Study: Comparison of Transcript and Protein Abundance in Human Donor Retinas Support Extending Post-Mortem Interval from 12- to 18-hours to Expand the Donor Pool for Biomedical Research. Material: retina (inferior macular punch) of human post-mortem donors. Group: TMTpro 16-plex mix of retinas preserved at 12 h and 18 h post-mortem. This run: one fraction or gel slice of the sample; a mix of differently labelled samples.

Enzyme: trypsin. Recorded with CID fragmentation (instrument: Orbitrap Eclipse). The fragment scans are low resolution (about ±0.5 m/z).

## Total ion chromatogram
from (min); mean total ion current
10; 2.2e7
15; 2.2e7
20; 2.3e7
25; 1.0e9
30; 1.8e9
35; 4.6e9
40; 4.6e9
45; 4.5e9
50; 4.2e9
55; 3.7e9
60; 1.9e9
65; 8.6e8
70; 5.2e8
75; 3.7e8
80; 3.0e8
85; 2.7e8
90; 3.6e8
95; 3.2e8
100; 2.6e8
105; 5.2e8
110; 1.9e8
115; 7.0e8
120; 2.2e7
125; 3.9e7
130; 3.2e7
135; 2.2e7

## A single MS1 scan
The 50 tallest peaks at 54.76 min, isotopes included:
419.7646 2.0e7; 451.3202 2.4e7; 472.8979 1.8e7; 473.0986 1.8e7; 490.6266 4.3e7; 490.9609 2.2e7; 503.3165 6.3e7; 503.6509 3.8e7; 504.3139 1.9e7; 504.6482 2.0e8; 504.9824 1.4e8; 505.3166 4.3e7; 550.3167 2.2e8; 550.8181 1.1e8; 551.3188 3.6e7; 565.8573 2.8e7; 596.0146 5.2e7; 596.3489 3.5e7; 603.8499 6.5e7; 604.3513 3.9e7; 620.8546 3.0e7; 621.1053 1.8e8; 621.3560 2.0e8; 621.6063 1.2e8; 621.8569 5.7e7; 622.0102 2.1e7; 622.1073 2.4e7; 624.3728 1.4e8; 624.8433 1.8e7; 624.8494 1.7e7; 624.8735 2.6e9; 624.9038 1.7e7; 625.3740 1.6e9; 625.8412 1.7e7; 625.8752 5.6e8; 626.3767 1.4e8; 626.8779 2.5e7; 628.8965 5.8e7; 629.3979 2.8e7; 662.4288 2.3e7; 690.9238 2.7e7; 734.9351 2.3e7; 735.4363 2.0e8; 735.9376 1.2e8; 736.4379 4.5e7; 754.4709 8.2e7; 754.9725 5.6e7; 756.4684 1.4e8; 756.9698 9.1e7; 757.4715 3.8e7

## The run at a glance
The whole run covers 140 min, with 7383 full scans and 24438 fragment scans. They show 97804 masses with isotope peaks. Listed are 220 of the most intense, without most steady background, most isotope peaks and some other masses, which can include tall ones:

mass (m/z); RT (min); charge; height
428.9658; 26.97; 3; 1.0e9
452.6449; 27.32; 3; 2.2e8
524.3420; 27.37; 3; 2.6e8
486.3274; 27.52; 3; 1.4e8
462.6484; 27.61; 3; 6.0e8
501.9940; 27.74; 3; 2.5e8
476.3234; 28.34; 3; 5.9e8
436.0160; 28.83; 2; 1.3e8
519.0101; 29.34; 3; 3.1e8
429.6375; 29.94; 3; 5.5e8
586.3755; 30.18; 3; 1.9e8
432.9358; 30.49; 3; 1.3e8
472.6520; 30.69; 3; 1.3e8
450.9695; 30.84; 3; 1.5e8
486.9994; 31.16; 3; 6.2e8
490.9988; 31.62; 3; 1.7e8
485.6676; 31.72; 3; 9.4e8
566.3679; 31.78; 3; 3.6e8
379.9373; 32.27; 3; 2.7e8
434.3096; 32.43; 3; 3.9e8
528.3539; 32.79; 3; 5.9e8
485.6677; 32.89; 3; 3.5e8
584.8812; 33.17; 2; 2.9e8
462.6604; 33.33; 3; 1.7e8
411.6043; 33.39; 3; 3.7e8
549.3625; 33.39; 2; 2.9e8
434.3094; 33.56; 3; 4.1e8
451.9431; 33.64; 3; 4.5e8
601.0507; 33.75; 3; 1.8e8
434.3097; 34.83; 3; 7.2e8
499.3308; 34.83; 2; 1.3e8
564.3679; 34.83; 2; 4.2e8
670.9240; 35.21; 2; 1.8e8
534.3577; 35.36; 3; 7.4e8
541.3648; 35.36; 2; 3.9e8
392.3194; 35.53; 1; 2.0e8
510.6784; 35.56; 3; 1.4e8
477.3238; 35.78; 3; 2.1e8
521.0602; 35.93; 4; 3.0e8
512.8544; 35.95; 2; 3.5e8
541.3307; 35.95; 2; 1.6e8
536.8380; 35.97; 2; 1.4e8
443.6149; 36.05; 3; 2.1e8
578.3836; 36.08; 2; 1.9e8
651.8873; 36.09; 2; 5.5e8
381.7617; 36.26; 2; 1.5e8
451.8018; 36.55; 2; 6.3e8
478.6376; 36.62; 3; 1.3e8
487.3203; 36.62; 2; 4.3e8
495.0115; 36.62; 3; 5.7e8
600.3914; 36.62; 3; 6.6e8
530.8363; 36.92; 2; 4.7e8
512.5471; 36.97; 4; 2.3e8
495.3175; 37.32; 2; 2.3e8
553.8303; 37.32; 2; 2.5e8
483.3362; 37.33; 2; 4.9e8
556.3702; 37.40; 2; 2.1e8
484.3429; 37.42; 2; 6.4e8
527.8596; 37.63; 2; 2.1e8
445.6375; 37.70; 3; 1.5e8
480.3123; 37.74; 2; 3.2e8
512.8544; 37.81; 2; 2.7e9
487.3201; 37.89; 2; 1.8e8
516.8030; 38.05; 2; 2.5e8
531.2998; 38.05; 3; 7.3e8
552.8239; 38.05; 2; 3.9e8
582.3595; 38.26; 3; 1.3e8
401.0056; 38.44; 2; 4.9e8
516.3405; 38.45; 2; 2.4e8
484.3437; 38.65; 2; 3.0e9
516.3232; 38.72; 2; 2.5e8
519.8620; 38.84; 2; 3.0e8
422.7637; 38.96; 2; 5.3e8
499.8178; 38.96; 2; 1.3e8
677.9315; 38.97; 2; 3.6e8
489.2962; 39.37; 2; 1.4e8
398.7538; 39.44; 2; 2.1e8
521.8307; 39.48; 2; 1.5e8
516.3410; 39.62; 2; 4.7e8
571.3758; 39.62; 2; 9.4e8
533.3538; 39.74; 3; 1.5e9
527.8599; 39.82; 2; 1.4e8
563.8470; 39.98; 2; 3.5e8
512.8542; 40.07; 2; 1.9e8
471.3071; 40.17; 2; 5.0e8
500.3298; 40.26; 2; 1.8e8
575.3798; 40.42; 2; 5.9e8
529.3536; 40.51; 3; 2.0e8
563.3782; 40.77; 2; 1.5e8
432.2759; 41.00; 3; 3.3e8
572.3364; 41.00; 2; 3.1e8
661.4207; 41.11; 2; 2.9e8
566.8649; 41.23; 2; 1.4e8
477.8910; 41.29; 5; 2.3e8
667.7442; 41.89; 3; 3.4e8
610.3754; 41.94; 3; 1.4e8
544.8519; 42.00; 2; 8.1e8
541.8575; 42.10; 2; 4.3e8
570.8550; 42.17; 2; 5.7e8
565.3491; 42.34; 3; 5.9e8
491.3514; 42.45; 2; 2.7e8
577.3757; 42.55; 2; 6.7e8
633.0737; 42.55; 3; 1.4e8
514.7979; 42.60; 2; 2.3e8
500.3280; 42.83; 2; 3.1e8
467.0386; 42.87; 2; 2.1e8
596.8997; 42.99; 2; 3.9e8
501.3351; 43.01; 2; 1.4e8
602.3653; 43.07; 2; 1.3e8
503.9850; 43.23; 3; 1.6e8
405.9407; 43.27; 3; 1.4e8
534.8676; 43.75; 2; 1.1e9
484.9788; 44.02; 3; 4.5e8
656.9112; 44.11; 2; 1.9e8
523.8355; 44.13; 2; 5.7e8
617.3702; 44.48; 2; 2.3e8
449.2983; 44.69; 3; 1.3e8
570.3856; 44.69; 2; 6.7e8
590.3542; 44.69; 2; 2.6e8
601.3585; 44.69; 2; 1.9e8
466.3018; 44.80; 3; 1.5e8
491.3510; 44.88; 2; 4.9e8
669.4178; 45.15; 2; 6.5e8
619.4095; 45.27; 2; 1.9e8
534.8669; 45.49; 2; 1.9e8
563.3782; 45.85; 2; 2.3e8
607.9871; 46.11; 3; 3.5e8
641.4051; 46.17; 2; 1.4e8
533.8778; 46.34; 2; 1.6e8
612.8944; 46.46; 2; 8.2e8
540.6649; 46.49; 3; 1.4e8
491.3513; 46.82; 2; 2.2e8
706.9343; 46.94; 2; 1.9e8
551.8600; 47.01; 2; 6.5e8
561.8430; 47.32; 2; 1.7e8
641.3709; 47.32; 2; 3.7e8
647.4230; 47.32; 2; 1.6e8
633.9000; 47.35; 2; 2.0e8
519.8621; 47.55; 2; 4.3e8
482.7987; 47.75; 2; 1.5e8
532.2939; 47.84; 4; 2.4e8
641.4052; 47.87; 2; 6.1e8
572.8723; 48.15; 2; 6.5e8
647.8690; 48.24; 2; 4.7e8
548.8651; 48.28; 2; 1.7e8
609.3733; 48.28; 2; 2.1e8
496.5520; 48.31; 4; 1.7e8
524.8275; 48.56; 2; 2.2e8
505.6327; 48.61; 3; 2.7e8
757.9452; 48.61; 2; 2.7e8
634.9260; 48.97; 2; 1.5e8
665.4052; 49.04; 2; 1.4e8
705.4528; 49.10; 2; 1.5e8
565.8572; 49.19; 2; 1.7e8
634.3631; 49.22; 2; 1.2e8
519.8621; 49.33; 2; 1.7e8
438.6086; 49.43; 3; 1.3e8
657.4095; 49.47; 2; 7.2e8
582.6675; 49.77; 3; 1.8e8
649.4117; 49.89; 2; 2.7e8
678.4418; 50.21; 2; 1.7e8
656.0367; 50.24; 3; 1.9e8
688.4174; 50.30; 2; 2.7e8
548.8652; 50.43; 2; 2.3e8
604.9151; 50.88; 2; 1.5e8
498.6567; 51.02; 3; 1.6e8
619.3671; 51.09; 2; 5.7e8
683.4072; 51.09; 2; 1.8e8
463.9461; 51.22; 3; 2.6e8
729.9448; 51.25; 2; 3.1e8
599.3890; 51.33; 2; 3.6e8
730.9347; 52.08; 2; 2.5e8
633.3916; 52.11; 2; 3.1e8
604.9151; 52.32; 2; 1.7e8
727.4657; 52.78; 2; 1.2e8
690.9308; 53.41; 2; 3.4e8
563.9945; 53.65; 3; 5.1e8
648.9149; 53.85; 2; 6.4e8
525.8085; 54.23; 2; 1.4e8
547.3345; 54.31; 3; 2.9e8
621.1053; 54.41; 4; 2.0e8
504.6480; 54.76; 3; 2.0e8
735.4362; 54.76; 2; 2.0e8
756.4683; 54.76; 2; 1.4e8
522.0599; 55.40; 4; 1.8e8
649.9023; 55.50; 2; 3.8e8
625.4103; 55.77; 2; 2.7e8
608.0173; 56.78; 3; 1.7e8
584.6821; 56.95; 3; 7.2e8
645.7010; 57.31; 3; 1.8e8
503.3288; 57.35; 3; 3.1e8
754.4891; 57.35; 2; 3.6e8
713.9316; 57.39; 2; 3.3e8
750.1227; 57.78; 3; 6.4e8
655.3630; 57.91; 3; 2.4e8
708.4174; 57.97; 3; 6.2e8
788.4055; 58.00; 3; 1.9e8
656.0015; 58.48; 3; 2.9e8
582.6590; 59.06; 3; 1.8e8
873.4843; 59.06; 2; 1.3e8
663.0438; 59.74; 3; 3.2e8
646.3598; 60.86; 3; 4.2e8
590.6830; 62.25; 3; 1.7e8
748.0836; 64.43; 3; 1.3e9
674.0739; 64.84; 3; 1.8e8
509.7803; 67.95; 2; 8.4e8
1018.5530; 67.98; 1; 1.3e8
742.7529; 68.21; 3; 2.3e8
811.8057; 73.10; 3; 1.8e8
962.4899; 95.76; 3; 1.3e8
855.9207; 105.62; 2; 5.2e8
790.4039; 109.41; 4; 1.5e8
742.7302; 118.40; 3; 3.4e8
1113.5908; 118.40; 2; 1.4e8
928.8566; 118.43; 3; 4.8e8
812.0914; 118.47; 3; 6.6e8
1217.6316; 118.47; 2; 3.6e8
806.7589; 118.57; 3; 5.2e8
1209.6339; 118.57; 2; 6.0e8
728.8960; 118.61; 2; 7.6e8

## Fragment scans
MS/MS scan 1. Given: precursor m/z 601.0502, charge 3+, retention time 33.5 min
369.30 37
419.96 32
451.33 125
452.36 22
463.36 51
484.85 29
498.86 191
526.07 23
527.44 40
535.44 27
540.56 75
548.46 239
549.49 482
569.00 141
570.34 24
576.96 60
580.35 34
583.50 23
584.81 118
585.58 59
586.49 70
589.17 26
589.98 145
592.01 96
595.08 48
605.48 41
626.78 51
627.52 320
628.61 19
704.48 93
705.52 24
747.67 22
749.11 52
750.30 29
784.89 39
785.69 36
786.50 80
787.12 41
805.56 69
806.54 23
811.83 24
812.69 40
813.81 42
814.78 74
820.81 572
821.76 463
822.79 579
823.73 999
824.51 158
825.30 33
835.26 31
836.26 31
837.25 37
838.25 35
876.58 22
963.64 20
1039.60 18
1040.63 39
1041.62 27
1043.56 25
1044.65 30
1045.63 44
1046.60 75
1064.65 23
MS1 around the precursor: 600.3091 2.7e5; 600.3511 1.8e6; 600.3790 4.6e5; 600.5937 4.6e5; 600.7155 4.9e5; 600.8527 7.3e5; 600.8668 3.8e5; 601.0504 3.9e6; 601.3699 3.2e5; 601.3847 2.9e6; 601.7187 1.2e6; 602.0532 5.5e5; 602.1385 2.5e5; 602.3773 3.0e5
Interpreted peaks: y1 = 451.33, y2 = 548.46, y3 = 605.48, y4 = 704.48, y5 = 805.56, y6 = 876.58, y7 = 963.64, y8 = 1064.65, b4++ = 498.86, b5++ = 549.49, b7++ = 627.52, b6-H2O++ = 589.98, y1 M+1 = 452.36, y4 M+1 = 705.52, y5 M+1 = 806.54
Likeliest peptide: [TMTpro]-K[TMTpro]TSATVGPK[TMTpro]
Est. probability: 0.99
Alternatives: none found
Source protein: Histone H2AX (H2AX, P16104)

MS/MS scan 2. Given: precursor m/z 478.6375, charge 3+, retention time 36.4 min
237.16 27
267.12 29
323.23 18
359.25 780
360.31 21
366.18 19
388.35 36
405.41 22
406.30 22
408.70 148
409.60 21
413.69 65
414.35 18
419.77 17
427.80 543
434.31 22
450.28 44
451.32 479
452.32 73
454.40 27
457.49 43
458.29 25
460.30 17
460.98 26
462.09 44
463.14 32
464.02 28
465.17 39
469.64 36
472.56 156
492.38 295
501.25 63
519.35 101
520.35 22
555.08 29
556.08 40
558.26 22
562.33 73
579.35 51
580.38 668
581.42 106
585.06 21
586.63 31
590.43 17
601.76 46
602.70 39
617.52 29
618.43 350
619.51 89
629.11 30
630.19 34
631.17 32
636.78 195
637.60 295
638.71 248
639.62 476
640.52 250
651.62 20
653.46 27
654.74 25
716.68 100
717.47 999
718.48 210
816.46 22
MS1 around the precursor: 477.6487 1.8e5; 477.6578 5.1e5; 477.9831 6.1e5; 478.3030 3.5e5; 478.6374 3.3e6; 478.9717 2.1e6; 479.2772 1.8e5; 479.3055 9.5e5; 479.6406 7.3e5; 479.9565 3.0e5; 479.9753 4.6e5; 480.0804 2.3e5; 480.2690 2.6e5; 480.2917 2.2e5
Interpreted peaks: y1 = 451.32, y2 = 580.38, y3 = 717.47, y4 = 816.46, y4++ = 408.70, b2 = 519.35, b3 = 618.43, b4++ = 359.25, b5++ = 427.80, b6++ = 492.38, y1-NH3 = 434.31, y2-H2O = 562.33, parent-H2O+++ = 472.56, y1 M+1 = 452.32, b2 M+1 = 520.35, y2 M+1 = 581.42, b3 M+1 = 619.51, y3 M+1 = 718.48
Likeliest peptide: [TMTpro]-TLVVHEK[TMTpro]
Est. probability: 0.99
Alternatives: none found
Source protein: Superoxide dismutase [Cu-Zn] (SOD1, P00441)

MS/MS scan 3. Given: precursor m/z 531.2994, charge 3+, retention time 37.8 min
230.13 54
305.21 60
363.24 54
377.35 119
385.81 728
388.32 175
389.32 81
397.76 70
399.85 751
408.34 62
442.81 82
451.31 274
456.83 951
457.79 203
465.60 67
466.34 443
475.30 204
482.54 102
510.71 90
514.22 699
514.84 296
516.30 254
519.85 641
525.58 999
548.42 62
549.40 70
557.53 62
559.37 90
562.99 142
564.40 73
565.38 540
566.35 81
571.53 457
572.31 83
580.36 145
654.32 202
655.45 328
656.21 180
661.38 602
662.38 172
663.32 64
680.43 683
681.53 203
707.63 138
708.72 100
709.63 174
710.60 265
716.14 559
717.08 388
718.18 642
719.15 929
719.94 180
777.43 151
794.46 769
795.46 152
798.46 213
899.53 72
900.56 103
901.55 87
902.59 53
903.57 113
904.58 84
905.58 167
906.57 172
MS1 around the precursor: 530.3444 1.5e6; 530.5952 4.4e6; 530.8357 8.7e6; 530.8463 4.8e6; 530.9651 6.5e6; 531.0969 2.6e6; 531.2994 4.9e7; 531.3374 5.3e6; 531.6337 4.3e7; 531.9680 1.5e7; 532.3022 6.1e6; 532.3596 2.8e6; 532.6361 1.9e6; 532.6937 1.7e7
Interpreted peaks: y1 = 451.31, y2 = 565.38, y3 = 680.43, y4 = 794.46, y4++ = 397.76, y5++ = 466.34, y6++ = 559.37, b2 = 475.30, b3 = 661.38, b4 = 798.46, b4++ = 399.85, b5++ = 456.83, b6++ = 514.22, b7++ = 571.53, y2-NH3 = 548.42, y4-NH3 = 777.43, parent-H2O+++ = 525.58, y2 M+1 = 566.35, y3 M+1 = 681.53, y4 M+1 = 795.46
Likeliest peptide: [TMTpro]-GIWHNDNK[TMTpro]
Est. probability: 0.99
Alternatives: none found
Source protein: Creatine kinase B-type (CKB, P12277) (or a close relative)

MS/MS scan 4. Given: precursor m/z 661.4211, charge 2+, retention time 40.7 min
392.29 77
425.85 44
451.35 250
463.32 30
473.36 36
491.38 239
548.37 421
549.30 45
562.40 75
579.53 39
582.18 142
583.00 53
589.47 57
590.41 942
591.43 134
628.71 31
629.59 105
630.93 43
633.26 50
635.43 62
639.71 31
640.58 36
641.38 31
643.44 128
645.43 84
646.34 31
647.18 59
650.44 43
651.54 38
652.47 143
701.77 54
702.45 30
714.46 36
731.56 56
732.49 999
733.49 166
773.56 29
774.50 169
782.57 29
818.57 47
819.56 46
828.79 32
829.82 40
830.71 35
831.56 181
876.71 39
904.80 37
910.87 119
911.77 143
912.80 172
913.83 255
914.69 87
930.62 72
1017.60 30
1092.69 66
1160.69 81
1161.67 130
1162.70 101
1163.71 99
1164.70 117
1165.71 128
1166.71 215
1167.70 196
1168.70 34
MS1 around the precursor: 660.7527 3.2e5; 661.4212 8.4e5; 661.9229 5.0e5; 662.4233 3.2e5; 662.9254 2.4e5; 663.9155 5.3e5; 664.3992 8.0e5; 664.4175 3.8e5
Interpreted peaks: y1 = 451.35, y2 = 548.37, y3 = 635.43, y4 = 732.49, y5 = 831.56, y6 = 930.62, b1 = 392.29, b2 = 491.38, b3 = 590.41, b5 = 774.50, y4-H2O = 714.46, b2-H2O = 473.36, a2 = 463.32, a3 = 562.40, parent-H2O++ = 652.47, y2 M+1 = 549.30, b3 M+1 = 591.43, y4 M+1 = 733.49
Likeliest peptide: [TMTpro]-SVVPSPK[TMTpro]
Est. probability: 0.99
Alternatives: none found
Source protein: Tubulin beta-4B chain (TUBB4B, P68371) (or a close relative)

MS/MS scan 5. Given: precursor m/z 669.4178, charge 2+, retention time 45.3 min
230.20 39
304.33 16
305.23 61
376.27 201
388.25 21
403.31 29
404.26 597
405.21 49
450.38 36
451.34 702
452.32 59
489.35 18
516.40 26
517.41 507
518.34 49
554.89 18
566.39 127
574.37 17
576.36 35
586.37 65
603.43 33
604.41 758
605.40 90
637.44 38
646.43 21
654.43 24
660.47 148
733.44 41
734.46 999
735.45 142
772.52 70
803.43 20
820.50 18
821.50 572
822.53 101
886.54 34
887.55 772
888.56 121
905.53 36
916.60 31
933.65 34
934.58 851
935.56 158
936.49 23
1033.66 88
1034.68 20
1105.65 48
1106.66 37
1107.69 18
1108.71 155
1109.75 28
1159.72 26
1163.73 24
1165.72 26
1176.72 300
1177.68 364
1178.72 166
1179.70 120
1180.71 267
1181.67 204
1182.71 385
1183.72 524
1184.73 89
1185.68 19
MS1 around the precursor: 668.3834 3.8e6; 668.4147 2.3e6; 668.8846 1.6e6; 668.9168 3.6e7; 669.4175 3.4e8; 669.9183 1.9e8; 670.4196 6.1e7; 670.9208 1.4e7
Interpreted peaks: y1 = 451.34, y2 = 566.39, y3 = 637.44, y4 = 734.46, y5 = 821.50, y6 = 934.58, b1 = 404.26, b2 = 517.41, b3 = 604.41, b5 = 772.52, b6 = 887.55, y5-H2O = 803.43, y6-H2O = 916.60, b3-H2O = 586.37, a1 = 376.27, a2 = 489.35, a3 = 576.36, parent-H2O++ = 660.47, b1 M+1 = 405.21, y1 M+1 = 452.32, b2 M+1 = 518.34, b3 M+1 = 605.40, y4 M+1 = 735.45, y5 M+1 = 822.53, b6 M+1 = 888.56, y6 M+1 = 935.56
Likeliest peptide: [TMTpro]-VLSPADK[TMTpro]
Est. probability: 0.99
Alternatives: none found
Source protein: Hemoglobin subunit alpha (HBA1, P69905) (or a close relative)

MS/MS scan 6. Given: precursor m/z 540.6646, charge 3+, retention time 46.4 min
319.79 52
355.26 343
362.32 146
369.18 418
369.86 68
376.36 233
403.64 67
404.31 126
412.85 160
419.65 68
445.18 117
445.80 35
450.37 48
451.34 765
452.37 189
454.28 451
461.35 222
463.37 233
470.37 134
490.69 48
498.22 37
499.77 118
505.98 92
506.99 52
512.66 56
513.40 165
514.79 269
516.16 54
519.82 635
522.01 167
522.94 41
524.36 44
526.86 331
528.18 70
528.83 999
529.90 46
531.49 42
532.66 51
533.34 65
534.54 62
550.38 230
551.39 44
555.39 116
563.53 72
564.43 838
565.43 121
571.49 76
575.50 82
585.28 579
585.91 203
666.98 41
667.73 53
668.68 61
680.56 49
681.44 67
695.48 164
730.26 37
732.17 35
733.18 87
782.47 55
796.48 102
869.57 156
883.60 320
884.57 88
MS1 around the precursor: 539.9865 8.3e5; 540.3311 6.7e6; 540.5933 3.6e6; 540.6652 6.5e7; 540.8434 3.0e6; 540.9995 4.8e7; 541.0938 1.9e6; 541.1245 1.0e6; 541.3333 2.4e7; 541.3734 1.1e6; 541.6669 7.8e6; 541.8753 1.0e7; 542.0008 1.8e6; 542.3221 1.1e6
Interpreted peaks: y1 = 451.34, y2 = 564.43, y3 = 695.48, y4 = 796.48, y5 = 883.60, b1 = 404.31, b4++ = 369.18, b5++ = 412.85, b6++ = 463.37, b7++ = 528.83, b8++ = 585.28, b6-H2O++ = 454.28, b7-H2O++ = 519.82, a1 = 376.36, a2 = 513.40, y1 M+1 = 452.37, y2 M+1 = 565.43, y5 M+1 = 884.57
Likeliest peptide: [TMTpro]-VHPVSTMIK[TMTpro]
Est. probability: 0.99
Alternatives: none found
Source protein: L-lactate dehydrogenase A chain (LDHA, P00338)

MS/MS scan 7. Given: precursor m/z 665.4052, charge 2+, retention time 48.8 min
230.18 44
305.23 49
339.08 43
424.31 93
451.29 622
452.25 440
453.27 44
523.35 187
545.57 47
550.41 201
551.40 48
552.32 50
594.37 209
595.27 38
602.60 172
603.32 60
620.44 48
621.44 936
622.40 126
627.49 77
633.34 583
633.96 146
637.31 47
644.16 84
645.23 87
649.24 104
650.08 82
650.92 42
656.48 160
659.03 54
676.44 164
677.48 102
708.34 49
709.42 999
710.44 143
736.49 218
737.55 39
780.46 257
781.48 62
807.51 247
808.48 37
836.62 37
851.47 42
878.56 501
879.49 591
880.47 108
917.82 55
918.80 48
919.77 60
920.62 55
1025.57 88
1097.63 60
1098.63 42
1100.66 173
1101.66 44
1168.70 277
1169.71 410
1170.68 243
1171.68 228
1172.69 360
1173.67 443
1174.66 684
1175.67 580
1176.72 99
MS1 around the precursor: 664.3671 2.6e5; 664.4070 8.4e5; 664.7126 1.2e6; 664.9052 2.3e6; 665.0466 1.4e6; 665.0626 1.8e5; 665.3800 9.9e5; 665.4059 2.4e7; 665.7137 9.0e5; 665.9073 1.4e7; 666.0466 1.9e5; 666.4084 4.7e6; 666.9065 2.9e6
Interpreted peaks: y1 = 451.29, y2 = 550.41, y3 = 621.44, y4 = 736.49, y5 = 807.51, y6 = 878.56, b2 = 523.35, b3 = 594.37, b4 = 709.42, b5 = 780.46, b6 = 879.49, a1 = 424.31, a6 = 851.47, parent-H2O++ = 656.48, y2 M+1 = 551.40, b3 M+1 = 595.27, y3 M+1 = 622.40, b4 M+1 = 710.44, y4 M+1 = 737.55, b5 M+1 = 781.48, y5 M+1 = 808.48, b6 M+1 = 880.47
Likeliest peptide: [TMTpro]-FAADAVK[TMTpro]
Est. probability: 0.99
Alternatives: none found
Source protein: Transaldolase (TALDO1, P37837)

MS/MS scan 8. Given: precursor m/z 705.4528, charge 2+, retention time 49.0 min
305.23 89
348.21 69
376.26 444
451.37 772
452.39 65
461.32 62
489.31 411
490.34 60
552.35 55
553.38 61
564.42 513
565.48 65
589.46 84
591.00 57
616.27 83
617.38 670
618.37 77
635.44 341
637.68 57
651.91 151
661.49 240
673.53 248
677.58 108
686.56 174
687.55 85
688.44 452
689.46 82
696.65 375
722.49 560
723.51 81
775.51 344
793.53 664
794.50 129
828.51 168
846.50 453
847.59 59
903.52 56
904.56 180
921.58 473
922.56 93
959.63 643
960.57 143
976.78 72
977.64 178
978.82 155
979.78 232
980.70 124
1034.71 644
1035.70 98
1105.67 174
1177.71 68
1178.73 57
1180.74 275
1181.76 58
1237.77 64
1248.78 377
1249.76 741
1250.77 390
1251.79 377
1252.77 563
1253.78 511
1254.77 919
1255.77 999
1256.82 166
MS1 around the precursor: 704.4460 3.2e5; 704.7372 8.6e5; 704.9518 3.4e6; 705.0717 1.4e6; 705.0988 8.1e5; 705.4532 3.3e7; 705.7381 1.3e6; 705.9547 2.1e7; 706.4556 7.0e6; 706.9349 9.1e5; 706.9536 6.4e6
Interpreted peaks: y1 = 451.37, y2 = 564.42, y3 = 635.44, y4 = 722.49, y5 = 793.53, y6 = 921.58, y7 = 1034.71, b1 = 376.26, b2 = 489.31, b3 = 617.38, b4 = 688.44, b5 = 775.51, b6 = 846.50, b7 = 959.63, y6-H2O = 903.52, y6-NH3 = 904.56, b6-H2O = 828.51, a1 = 348.21, a3 = 589.46, parent-H2O++ = 696.65, y1 M+1 = 452.39, b2 M+1 = 490.34, y2 M+1 = 565.48, b4 M+1 = 689.46, y4 M+1 = 723.51, y5 M+1 = 794.50, b6 M+1 = 847.59, y6 M+1 = 922.56, b7 M+1 = 960.57, y7 M+1 = 1035.70
Likeliest peptide: [TMTpro]-ALQASALK[TMTpro]
Est. probability: 0.99
Alternatives: none found
Source protein: Fructose-bisphosphate aldolase A (ALDOA, P04075)

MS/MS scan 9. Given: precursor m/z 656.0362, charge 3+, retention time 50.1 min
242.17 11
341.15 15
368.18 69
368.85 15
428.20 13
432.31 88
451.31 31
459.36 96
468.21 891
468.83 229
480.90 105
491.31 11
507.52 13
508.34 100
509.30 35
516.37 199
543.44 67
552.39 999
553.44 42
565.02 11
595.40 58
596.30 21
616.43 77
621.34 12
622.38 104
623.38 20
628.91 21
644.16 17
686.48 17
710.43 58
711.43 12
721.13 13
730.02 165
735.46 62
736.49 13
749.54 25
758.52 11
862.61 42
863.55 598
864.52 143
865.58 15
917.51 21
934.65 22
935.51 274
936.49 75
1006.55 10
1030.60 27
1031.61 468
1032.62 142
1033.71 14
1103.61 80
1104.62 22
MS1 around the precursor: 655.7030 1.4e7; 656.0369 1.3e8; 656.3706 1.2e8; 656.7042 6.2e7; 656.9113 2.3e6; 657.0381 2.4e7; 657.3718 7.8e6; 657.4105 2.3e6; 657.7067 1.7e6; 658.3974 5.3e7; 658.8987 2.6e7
Interpreted peaks: y1 = 451.31, y2 = 508.34, y3 = 595.40, y4 = 710.43, y6 = 935.51, y6++ = 468.21, y7 = 1006.55, y8 = 1103.61, y8++ = 552.39, y9++ = 616.43, b3 = 622.38, b4 = 735.46, b5 = 863.55, b5++ = 432.31, b6++ = 480.90, b7 = 1031.61, b7++ = 516.37, b9++ = 628.91, b11++ = 730.02, y6-H2O = 917.51, y6-H2O++ = 459.36, y8-H2O++ = 543.44, b12-H2O++ = 749.54, y2 M+1 = 509.30, y3 M+1 = 596.30, b3 M+1 = 623.38, y4 M+1 = 711.43, b4 M+1 = 736.49, b5 M+1 = 864.52, y6 M+1 = 936.49, b7 M+1 = 1032.62, y8 M+1 = 1104.62
Likeliest peptide: [TMTpro]-SVMLQPAPQDSGK[TMTpro]
Est. probability: 0.99
Alternatives: none found
Source protein: S-arrestin (SAG, P10523)

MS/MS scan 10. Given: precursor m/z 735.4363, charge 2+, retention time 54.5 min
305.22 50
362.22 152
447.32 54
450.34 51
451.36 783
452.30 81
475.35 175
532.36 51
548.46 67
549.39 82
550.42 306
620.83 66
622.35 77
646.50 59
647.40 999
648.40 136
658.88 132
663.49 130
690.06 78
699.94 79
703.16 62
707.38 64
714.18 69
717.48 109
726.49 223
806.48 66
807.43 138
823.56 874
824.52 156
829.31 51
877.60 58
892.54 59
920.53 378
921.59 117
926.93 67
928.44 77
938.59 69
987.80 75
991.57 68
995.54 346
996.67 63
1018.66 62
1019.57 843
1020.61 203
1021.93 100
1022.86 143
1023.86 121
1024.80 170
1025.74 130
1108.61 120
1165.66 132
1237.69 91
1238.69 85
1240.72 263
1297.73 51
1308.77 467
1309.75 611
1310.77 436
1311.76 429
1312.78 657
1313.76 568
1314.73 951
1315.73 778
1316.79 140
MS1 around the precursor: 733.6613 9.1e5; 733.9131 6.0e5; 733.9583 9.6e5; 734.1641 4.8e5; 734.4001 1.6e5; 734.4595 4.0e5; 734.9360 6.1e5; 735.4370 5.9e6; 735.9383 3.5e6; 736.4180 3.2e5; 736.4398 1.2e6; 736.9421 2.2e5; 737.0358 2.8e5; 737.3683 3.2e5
Interpreted peaks: y1 = 451.36, y2 = 550.42, y3 = 663.49, y4 = 823.56, y5 = 938.59, y6 = 995.54, y7 = 1108.61, b1 = 362.22, b2 = 475.35, b4 = 647.40, b5 = 807.43, b6 = 920.53, b7 = 1019.57, y3-NH3 = 646.50, y4-NH3 = 806.48, a2 = 447.32, a6 = 892.54, a7 = 991.57, parent-H2O++ = 726.49, y1 M+1 = 452.30, b4 M+1 = 648.40, y4 M+1 = 824.52, b6 M+1 = 921.59, y6 M+1 = 996.67, b7 M+1 = 1020.61
Likeliest peptide: [TMTpro]-GLGDC[Carbamidomethyl]LVK[TMTpro]
Est. probability: 0.99
Alternatives: none found
Source protein: ADP/ATP translocase 2 (SLC25A5, P05141) (or a close relative)

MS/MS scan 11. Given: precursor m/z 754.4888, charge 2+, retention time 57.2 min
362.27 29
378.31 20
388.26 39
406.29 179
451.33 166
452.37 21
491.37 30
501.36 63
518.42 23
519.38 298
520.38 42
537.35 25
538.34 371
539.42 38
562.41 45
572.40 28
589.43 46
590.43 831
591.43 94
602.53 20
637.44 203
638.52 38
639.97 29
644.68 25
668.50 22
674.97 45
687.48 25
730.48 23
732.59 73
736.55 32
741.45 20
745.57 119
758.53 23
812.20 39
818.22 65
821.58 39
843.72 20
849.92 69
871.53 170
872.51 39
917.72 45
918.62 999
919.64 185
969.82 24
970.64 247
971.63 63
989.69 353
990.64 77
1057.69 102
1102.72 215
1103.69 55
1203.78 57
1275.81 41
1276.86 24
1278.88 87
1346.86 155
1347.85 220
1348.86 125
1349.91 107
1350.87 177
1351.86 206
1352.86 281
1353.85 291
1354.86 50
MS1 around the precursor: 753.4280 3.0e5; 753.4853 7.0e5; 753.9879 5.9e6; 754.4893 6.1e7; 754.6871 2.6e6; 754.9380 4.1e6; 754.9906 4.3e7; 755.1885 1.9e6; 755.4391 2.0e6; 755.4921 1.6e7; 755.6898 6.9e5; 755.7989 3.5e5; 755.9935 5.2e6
Interpreted peaks: y1 = 451.33, y2 = 538.34, y3 = 637.44, y5 = 821.58, y6 = 918.62, y7 = 989.69, y8 = 1102.72, b1 = 406.29, b2 = 519.38, b3 = 590.43, b4 = 687.48, b5 = 758.53, b6 = 871.53, b7 = 970.64, b8 = 1057.69, y4-H2O = 732.59, b2-H2O = 501.36, b3-H2O = 572.40, a1 = 378.31, a2 = 491.37, a3 = 562.41, a5 = 730.48, parent-H2O++ = 745.57, y1 M+1 = 452.37, y2 M+1 = 539.42, b3 M+1 = 591.43, y3 M+1 = 638.52, b6 M+1 = 872.51, y6 M+1 = 919.64, y7 M+1 = 990.64, y8 M+1 = 1103.69
Likeliest peptide: [TMTpro]-TIAPALVSK[TMTpro]
Est. probability: 0.99
Alternatives: none found
Source protein: Alpha-enolase (ENO1, P06733)

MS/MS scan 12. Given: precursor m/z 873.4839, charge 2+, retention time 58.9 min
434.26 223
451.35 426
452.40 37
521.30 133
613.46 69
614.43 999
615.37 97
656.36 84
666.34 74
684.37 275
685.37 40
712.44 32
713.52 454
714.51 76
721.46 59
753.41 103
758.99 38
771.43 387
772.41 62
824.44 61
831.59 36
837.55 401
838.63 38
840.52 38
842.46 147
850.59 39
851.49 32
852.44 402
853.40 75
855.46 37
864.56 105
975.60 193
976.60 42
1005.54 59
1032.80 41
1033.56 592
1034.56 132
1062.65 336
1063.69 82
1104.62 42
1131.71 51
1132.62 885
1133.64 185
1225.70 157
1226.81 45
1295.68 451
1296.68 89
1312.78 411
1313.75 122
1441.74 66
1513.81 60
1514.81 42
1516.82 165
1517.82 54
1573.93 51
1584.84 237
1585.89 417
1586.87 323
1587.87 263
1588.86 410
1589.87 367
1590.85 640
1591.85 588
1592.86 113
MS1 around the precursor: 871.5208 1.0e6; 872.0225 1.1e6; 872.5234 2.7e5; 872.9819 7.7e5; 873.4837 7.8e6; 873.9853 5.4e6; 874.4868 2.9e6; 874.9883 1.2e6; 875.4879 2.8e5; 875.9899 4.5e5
Interpreted peaks: y1 = 451.35, y2 = 614.43, y3 = 713.52, y5 = 975.60, y6 = 1062.65, y7 = 1225.70, y7++ = 613.46, y8 = 1312.78, b1 = 434.26, b2 = 521.30, b3 = 684.37, b4 = 771.43, b6 = 1033.56, b7 = 1132.62, b8 = 1295.68, b3-H2O = 666.34, b4-H2O = 753.41, b5-H2O = 852.44, a3 = 656.36, a5 = 842.46, a6 = 1005.54, a7 = 1104.62, parent-H2O++ = 864.56, y1 M+1 = 452.40, y2 M+1 = 615.37, b3 M+1 = 685.37, y3 M+1 = 714.51, b4 M+1 = 772.41, b5-H2O M+1 = 853.40, y5 M+1 = 976.60, b6 M+1 = 1034.56, y6 M+1 = 1063.69, b7 M+1 = 1133.64, y7 M+1 = 1226.81, b8 M+1 = 1296.68, y8 M+1 = 1313.75
Likeliest peptide: [TMTpro]-ESYSVYVYK[TMTpro]
Est. probability: 0.99
Alternatives: none found
Source protein: Histone H2B type 1-C/E/F/G/I (H2BC4, P62807) (or a close relative)

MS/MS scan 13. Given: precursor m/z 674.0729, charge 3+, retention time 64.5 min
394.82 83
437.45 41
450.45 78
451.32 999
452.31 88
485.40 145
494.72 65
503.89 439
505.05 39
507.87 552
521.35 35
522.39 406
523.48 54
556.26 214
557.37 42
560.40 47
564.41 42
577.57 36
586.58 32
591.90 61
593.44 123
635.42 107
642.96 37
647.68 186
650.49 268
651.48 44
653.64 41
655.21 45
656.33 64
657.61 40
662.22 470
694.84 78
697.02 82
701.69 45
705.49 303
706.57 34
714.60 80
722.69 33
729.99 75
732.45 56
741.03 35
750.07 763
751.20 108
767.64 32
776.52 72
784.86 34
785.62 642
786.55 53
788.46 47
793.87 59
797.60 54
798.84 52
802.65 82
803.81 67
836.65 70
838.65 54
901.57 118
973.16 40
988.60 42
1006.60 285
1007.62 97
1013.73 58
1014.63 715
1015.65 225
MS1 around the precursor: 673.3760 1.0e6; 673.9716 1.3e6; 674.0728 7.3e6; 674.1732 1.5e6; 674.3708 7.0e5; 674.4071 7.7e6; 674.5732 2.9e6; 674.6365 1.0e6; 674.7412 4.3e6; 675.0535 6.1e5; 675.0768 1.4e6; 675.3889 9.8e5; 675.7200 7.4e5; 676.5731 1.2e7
Interpreted peaks: y1 = 451.32, y2 = 522.39, y3 = 593.44, y4 = 650.49, y6 = 838.65, y8 = 1006.60, y8++ = 503.89, y9++ = 560.40, b5 = 788.46, b5++ = 394.82, b6 = 901.57, b7 = 1014.63, b7++ = 507.87, b8++ = 556.26, b9++ = 591.90, b10++ = 635.42, b13++ = 750.07, b14++ = 785.62, b12-H2O++ = 705.49, y1 M+1 = 452.31, y2 M+1 = 523.48, y4 M+1 = 651.48, y8 M+1 = 1007.62, b7 M+1 = 1015.65
Likeliest peptide: [TMTpro]-GALQNIIPASTGAAK[TMTpro]
Est. probability: 0.99
Alternatives: none found
Source protein: Glyceraldehyde-3-phosphate dehydrogenase (GAPDH, P04406)

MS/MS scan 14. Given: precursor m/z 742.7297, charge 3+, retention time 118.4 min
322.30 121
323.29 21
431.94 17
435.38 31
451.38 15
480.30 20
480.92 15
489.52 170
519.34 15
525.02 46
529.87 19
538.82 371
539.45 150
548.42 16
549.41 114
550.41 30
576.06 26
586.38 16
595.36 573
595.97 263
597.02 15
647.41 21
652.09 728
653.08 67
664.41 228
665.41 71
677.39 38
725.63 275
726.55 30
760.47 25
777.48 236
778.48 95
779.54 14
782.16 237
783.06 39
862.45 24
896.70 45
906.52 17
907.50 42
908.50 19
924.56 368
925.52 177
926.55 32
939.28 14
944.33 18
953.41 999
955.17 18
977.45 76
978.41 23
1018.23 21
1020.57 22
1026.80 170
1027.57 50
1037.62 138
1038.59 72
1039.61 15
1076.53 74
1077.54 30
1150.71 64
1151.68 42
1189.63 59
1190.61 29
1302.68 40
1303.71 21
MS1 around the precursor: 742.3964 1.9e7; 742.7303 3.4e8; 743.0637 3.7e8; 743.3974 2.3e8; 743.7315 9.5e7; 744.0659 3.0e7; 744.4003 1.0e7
Interpreted peaks: y2 = 322.30, y3 = 435.38, y4 = 549.41, y5 = 664.41, y6 = 777.48, y7 = 924.56, y8 = 1037.62, y9 = 1150.71, y9++ = 576.06, b3 = 677.39, b5 = 862.45, b6 = 977.45, b6++ = 489.52, b7 = 1076.53, b7++ = 538.82, b8 = 1189.63, b8++ = 595.36, b9 = 1302.68, b9++ = 652.09, b10++ = 725.63, b11++ = 782.16, b13++ = 896.70, b14++ = 953.41, b15++ = 1026.80, y5-NH3 = 647.41, y6-NH3 = 760.47, y7-NH3 = 907.50, y8-NH3 = 1020.57, y4 M+1 = 550.41, y5 M+1 = 665.41, y6 M+1 = 778.48, y7-NH3 M+1 = 908.50, y7 M+1 = 925.52, b6 M+1 = 978.41, y8 M+1 = 1038.59, b7 M+1 = 1077.54, y9 M+1 = 1151.68, b8 M+1 = 1190.61, b9 M+1 = 1303.71
Likeliest peptide: [TMTpro]-DQEGQDVLLFIDNIFR
Est. probability: 0.99
Alternatives: none found
Source protein: ATP synthase F(1) complex subunit beta, mitochondrial (ATP5F1B, P06576)

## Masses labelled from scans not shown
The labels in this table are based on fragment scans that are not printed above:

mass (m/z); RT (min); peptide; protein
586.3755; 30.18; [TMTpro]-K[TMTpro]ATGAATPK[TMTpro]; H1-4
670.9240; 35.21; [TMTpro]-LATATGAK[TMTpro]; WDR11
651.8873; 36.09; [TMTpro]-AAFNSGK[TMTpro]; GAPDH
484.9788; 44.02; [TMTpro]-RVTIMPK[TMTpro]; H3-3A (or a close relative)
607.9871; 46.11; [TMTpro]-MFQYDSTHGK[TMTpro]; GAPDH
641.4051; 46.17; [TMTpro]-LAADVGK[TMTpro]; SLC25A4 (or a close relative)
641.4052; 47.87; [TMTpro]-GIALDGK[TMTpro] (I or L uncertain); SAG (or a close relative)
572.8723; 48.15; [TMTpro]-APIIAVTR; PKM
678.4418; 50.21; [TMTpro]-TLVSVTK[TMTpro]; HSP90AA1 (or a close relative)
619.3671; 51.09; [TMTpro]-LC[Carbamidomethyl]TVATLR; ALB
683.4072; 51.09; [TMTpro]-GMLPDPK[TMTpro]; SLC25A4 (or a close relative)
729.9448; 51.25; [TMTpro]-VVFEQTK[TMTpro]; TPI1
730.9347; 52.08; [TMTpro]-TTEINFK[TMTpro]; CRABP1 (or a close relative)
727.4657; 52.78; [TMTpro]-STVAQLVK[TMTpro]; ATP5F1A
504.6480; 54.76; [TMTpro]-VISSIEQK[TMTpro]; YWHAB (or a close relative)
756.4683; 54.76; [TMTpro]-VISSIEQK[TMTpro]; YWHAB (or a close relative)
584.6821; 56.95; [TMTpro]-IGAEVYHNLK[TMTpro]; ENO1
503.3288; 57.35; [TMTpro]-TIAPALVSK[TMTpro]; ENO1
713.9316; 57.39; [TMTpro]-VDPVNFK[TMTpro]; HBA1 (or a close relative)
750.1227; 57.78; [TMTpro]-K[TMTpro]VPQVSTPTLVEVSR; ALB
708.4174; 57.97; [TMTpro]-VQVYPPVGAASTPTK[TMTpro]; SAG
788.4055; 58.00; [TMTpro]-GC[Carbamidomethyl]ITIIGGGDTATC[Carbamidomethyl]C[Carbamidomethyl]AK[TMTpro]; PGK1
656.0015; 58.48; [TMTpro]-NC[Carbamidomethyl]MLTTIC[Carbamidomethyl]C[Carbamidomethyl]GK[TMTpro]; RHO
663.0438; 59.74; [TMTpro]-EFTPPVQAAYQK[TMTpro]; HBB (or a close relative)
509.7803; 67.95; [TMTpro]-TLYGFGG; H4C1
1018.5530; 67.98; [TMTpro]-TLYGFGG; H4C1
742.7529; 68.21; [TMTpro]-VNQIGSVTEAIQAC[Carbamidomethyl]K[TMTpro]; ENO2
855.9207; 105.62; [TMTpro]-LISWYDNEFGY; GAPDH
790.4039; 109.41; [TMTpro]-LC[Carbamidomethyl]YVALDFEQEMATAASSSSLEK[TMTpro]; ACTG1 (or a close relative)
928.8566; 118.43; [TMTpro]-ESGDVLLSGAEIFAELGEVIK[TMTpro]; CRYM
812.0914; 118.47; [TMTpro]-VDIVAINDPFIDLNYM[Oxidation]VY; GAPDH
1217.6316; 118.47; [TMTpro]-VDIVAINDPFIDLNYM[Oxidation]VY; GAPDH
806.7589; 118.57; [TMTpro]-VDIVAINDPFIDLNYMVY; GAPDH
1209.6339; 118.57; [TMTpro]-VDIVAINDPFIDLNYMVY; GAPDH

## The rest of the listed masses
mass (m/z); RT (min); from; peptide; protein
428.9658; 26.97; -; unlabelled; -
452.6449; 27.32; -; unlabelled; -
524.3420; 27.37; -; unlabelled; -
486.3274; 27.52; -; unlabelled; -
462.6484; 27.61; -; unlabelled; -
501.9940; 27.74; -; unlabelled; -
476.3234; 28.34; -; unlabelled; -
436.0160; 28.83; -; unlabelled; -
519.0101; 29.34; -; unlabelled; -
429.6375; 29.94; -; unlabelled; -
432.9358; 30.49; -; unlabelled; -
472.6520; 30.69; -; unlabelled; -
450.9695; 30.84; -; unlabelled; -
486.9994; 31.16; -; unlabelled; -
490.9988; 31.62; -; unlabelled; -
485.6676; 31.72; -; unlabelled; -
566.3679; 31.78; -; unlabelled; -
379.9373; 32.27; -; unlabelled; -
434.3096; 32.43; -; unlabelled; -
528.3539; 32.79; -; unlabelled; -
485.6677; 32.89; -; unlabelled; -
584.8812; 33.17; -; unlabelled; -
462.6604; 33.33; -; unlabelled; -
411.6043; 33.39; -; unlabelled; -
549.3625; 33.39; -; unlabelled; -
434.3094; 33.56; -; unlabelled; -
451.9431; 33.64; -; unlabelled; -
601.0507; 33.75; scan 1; [TMTpro]-K[TMTpro]TSATVGPK[TMTpro]; H2AX
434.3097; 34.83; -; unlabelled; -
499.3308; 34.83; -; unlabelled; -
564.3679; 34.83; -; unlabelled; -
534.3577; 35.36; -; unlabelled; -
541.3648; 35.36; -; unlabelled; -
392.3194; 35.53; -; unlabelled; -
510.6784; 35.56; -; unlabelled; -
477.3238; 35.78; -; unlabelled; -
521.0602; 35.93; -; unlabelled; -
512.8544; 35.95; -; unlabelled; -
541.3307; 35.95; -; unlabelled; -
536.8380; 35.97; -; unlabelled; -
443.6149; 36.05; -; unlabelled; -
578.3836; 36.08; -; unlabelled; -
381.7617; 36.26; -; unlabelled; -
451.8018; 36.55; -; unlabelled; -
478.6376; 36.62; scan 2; [TMTpro]-TLVVHEK[TMTpro]; SOD1
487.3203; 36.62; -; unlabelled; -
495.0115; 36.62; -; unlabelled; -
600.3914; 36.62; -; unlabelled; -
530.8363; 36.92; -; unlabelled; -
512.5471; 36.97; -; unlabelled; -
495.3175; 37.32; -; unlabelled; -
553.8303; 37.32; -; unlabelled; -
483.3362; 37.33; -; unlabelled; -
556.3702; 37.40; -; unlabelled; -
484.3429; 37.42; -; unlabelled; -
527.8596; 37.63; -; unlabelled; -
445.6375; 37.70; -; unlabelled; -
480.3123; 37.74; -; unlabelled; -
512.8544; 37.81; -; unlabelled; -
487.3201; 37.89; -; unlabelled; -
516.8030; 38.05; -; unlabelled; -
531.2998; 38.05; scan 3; [TMTpro]-GIWHNDNK[TMTpro]; CKB (or a close relative)
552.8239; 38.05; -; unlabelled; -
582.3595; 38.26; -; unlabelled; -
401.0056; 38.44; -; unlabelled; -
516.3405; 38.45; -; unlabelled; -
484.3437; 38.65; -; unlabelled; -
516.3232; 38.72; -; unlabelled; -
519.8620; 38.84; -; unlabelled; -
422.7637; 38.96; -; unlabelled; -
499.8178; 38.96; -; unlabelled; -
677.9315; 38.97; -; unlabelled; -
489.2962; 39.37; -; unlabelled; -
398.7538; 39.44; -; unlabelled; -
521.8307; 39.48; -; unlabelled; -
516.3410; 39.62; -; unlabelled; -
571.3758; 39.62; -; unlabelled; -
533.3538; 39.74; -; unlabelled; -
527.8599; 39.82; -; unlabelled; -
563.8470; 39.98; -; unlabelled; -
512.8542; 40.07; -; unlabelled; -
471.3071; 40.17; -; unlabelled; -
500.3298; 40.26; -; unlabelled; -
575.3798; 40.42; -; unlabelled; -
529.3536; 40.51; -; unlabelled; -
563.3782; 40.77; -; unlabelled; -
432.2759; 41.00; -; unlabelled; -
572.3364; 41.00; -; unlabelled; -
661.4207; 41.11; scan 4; [TMTpro]-SVVPSPK[TMTpro]; TUBB4B (or a close relative)
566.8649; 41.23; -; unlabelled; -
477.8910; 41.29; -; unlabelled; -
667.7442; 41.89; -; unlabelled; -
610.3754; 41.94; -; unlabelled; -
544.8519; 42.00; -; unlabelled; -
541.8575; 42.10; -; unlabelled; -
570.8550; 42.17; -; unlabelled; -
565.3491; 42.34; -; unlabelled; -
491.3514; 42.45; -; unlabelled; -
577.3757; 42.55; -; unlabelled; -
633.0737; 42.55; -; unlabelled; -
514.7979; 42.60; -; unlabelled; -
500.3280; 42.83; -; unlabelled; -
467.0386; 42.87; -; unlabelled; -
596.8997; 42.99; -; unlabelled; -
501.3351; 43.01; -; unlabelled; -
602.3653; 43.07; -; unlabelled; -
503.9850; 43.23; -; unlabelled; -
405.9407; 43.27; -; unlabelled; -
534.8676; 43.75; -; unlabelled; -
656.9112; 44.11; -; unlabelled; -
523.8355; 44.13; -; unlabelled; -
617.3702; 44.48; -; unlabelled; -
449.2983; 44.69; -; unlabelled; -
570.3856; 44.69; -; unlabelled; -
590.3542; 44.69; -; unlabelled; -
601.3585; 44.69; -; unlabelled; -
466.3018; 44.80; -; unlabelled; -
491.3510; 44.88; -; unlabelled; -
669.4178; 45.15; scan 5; [TMTpro]-VLSPADK[TMTpro]; HBA1 (or a close relative)
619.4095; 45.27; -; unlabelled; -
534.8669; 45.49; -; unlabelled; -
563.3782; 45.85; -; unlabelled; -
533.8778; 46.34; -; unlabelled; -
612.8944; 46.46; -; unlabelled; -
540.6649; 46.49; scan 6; [TMTpro]-VHPVSTMIK[TMTpro]; LDHA
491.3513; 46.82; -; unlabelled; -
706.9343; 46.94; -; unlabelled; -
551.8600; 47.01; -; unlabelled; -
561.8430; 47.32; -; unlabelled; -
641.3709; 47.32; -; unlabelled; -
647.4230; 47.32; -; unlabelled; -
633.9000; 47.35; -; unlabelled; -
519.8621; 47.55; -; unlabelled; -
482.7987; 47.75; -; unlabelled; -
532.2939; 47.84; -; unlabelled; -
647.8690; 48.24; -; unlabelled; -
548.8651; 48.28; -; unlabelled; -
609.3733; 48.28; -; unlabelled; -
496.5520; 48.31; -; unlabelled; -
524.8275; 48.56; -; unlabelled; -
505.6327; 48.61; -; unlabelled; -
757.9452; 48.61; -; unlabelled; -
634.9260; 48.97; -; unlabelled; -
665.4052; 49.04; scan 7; [TMTpro]-FAADAVK[TMTpro]; TALDO1
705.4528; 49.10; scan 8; [TMTpro]-ALQASALK[TMTpro]; ALDOA
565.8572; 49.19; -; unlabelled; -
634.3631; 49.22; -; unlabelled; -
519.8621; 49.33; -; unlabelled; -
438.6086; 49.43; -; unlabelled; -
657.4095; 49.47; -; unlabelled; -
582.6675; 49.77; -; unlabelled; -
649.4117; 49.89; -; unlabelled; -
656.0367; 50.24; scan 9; [TMTpro]-SVMLQPAPQDSGK[TMTpro]; SAG
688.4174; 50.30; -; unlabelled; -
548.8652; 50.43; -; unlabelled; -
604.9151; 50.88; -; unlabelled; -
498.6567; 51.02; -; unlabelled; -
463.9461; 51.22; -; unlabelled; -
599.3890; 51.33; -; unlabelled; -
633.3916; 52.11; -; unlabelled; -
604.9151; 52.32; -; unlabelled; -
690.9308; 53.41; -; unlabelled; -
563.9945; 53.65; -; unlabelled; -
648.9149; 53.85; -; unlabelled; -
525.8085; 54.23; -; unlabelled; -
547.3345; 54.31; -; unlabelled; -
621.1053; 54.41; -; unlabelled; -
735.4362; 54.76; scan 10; [TMTpro]-GLGDC[Carbamidomethyl]LVK[TMTpro]; SLC25A5 (or a close relative)
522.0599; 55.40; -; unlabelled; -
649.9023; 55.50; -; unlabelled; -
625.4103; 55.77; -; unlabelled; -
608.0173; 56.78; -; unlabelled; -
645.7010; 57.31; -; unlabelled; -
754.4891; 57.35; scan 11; [TMTpro]-TIAPALVSK[TMTpro]; ENO1
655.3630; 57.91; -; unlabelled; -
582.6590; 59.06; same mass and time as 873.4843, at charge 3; [TMTpro]-ESYSVYVYK[TMTpro]; H2BC4 (or a close relative)
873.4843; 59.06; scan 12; [TMTpro]-ESYSVYVYK[TMTpro]; H2BC4 (or a close relative)
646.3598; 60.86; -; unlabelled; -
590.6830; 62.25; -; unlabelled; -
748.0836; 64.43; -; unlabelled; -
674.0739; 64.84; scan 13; [TMTpro]-GALQNIIPASTGAAK[TMTpro]; GAPDH
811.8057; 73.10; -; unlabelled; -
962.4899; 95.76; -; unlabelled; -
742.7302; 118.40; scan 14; [TMTpro]-DQEGQDVLLFIDNIFR; ATP5F1B
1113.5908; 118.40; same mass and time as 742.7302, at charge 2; [TMTpro]-DQEGQDVLLFIDNIFR; ATP5F1B
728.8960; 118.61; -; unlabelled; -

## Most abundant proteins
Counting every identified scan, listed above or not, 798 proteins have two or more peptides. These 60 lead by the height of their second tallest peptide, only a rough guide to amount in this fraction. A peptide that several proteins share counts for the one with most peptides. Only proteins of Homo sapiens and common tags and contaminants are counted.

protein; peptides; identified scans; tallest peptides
Histone H2AX (H2AX, P16104); 6; 12; 2.8e9 1.4e9 1.8e8
Histone H4 (H4C1, P62805); 7; 9; 8.4e8 6.7e8 2.2e7
Tubulin alpha-1A chain (TUBA1A, Q71U36) (or a close relative); 26; 151; 1.5e9 6.6e8 6.8e7
S-arrestin (SAG, P10523); 23; 39; 6.2e8 6.1e8 1.9e8
Albumin (ALB, P02768); 23; 71; 6.4e8 5.7e8 2.8e7
Glyceraldehyde-3-phosphate dehydrogenase (GAPDH, P04406); 25; 138; 6.6e8 5.5e8 5.2e8
Alpha-enolase (ENO1, P06733); 23; 74; 7.2e8 3.6e8 6.5e7
Hemoglobin subunit alpha (HBA1, P69905); 4; 5; 6.5e8 3.3e8 2.0e6
Histone H1.4 (H1-4, P10412); 14; 20; 1.9e8 1.8e8 1.4e8
Fructose-bisphosphate aldolase A (ALDOA, P04075); 9; 16; 1.7e8 1.5e8 7.6e7
ADP/ATP translocase 1 (SLC25A4, P12235); 8; 8; 1.8e8 1.4e8 1.0e8
Actin, cytoplasmic 2 (ACTG1, P63261) (or a close relative); 13; 65; 1.5e8 1.2e8 8.5e7
Retinaldehyde-binding protein 1 (RLBP1, P12271); 8; 19; 1.2e8 1.1e8 1.1e7
Hemoglobin subunit beta (HBB, P68871); 4; 7; 3.2e8 1.1e8 1.7e7
Gamma-enolase (ENO2, P09104); 16; 72; 2.3e8 1.0e8 9.8e7
Pyruvate kinase PKM (PKM, P14618); 25; 59; 6.5e8 1.0e8 9.8e7
Glutamine synthetase (GLUL, P15104); 9; 14; 1.1e8 9.2e7 1.8e7
ATP synthase F(1) complex subunit beta, mitochondrial (ATP5F1B, P06576); 10; 23; 3.4e8 8.9e7 1.8e7
Histone H3.3 (H3-3A, P84243); 5; 6; 4.5e8 8.8e7 6.8e6
Peroxiredoxin-2 (PRDX2, P32119); 5; 9; 1.0e8 8.4e7 1.1e7
Histone H2B type 1-C/E/F/G/I (H2BC4, P62807) (or a close relative); 9; 22; 1.3e8 8.2e7 4.8e7
Elongation factor 1-alpha 1 (EEF1A1, P68104) (or a close relative); 8; 9; 2.4e8 7.8e7 6.3e7
Cellular retinoic acid-binding protein 1 (CRABP1, P29762); 6; 8; 2.5e8 7.7e7 6.1e7
Heat shock cognate 71 kDa protein (HSPA8, P11142); 16; 52; 2.0e8 7.0e7 6.7e7
Phosphoglycerate kinase 1 (PGK1, P00558); 19; 34; 1.9e8 7.0e7 6.3e7
Tubulin beta-4B chain (TUBB4B, P68371); 21; 26; 2.9e8 6.9e7 4.7e7
Transaldolase (TALDO1, P37837); 9; 10; 1.4e8 6.6e7 1.5e7
Phosphoglycerate mutase 1 (PGAM1, P18669); 9; 62; 1.2e8 6.5e7 1.2e7
Heat shock protein HSP 90-alpha (HSP90AA1, P07900); 14; 18; 1.7e8 6.4e7 2.2e7
Creatine kinase B-type (CKB, P12277); 16; 27; 7.3e8 6.3e7 6.2e7
Solute carrier family 25 member 3 (SLC25A3, Q00325); 7; 9; 8.9e7 6.2e7 3.0e7
Reticulon-4 (RTN4, Q9NQC3); 9; 11; 6.4e7 5.7e7 1.5e7
L-lactate dehydrogenase B chain (LDHB, P07195); 11; 13; 1.7e8 5.3e7 3.5e7
Retinol-binding protein 3 (RBP3, P10745); 20; 32; 5.3e7 5.1e7 4.7e7
Ketimine reductase mu-crystallin (CRYM, Q14894); 5; 6; 4.8e8 5.1e7 2.2e7
ATP synthase F(1) complex subunit alpha, mitochondrial (ATP5F1A, P25705); 16; 22; 1.2e8 5.0e7 3.1e7
Parkinson disease protein 7 (PARK7, Q99497); 7; 7; 7.7e7 5.0e7 3.9e7
Sodium/potassium-transporting ATPase subunit beta-1 (ATP1B1, P05026); 5; 5; 7.1e7 5.0e7 3.2e7
Sodium/potassium-transporting ATPase subunit alpha-3 (ATP1A3, P13637); 19; 29; 9.4e7 4.7e7 3.3e7
Malate dehydrogenase, cytoplasmic (MDH1, P40925); 8; 16; 5.3e7 4.6e7 4.1e7
Triosephosphate isomerase (TPI1, P60174); 9; 12; 3.1e8 4.4e7 4.4e7
L-lactate dehydrogenase A chain (LDHA, P00338); 4; 5; 1.4e8 3.9e7 1.0e6
Glucose-6-phosphate isomerase (GPI, P06744); 7; 9; 6.3e7 3.8e7 3.4e6
Alpha-crystallin A chain (CRYAA, P02489); 6; 13; 8.5e7 3.7e7 1.1e7
Cytochrome b-c1 complex subunit 2, mitochondrial (UQCRC2, P22695); 5; 6; 4.2e7 3.6e7 1.9e7
Phosphatidylethanolamine-binding protein 1 (PEBP1, P30086); 6; 6; 2.5e8 3.3e7 1.5e7
60 kDa heat shock protein, mitochondrial (HSPD1, P10809); 8; 37; 4.4e7 3.2e7 1.4e7
Signal recognition particle 14 kDa protein (SRP14, P37108); 4; 6; 4.8e7 3.2e7 9.2e6
Aspartate aminotransferase, mitochondrial (GOT2, P00505); 8; 11; 5.1e7 3.1e7 1.9e7
Heterogeneous nuclear ribonucleoprotein K (HNRNPK, P61978); 5; 5; 5.8e7 3.1e7 3.5e5
Heterochromatin protein 1-binding protein 3 (HP1BP3, Q5SSJ5); 5; 5; 3.9e7 3.1e7 1.5e7
Nucleoside diphosphate kinase A (NME1, P15531); 3; 5; 7.2e7 3.1e7 5.6e5
Phosphopentomutase (PGM2, Q96G03); 14; 14; 4.4e7 2.9e7 2.6e7
Creatine kinase U-type, mitochondrial (CKMT1A, P12532); 5; 5; 6.5e7 2.8e7 1.5e6
Fructose-bisphosphate aldolase C (ALDOC, P09972); 14; 43; 2.7e7 2.6e7 1.5e7
Citrate synthase, mitochondrial (CS, O75390); 6; 7; 2.8e7 2.5e7 1.7e7
Dihydropteridine reductase (QDPR, P09417); 6; 7; 3.1e7 2.5e7 3.0e6
Glutathione S-transferase P (GSTP1, P09211); 5; 5; 1.1e8 2.5e7 6.8e6
14-3-3 protein beta/alpha (YWHAB, P31946); 4; 5; 2.0e8 2.5e7 2.3e5
Superoxide dismutase [Cu-Zn] (SOD1, P00441); 3; 3; 1.3e8 2.5e7 1.8e5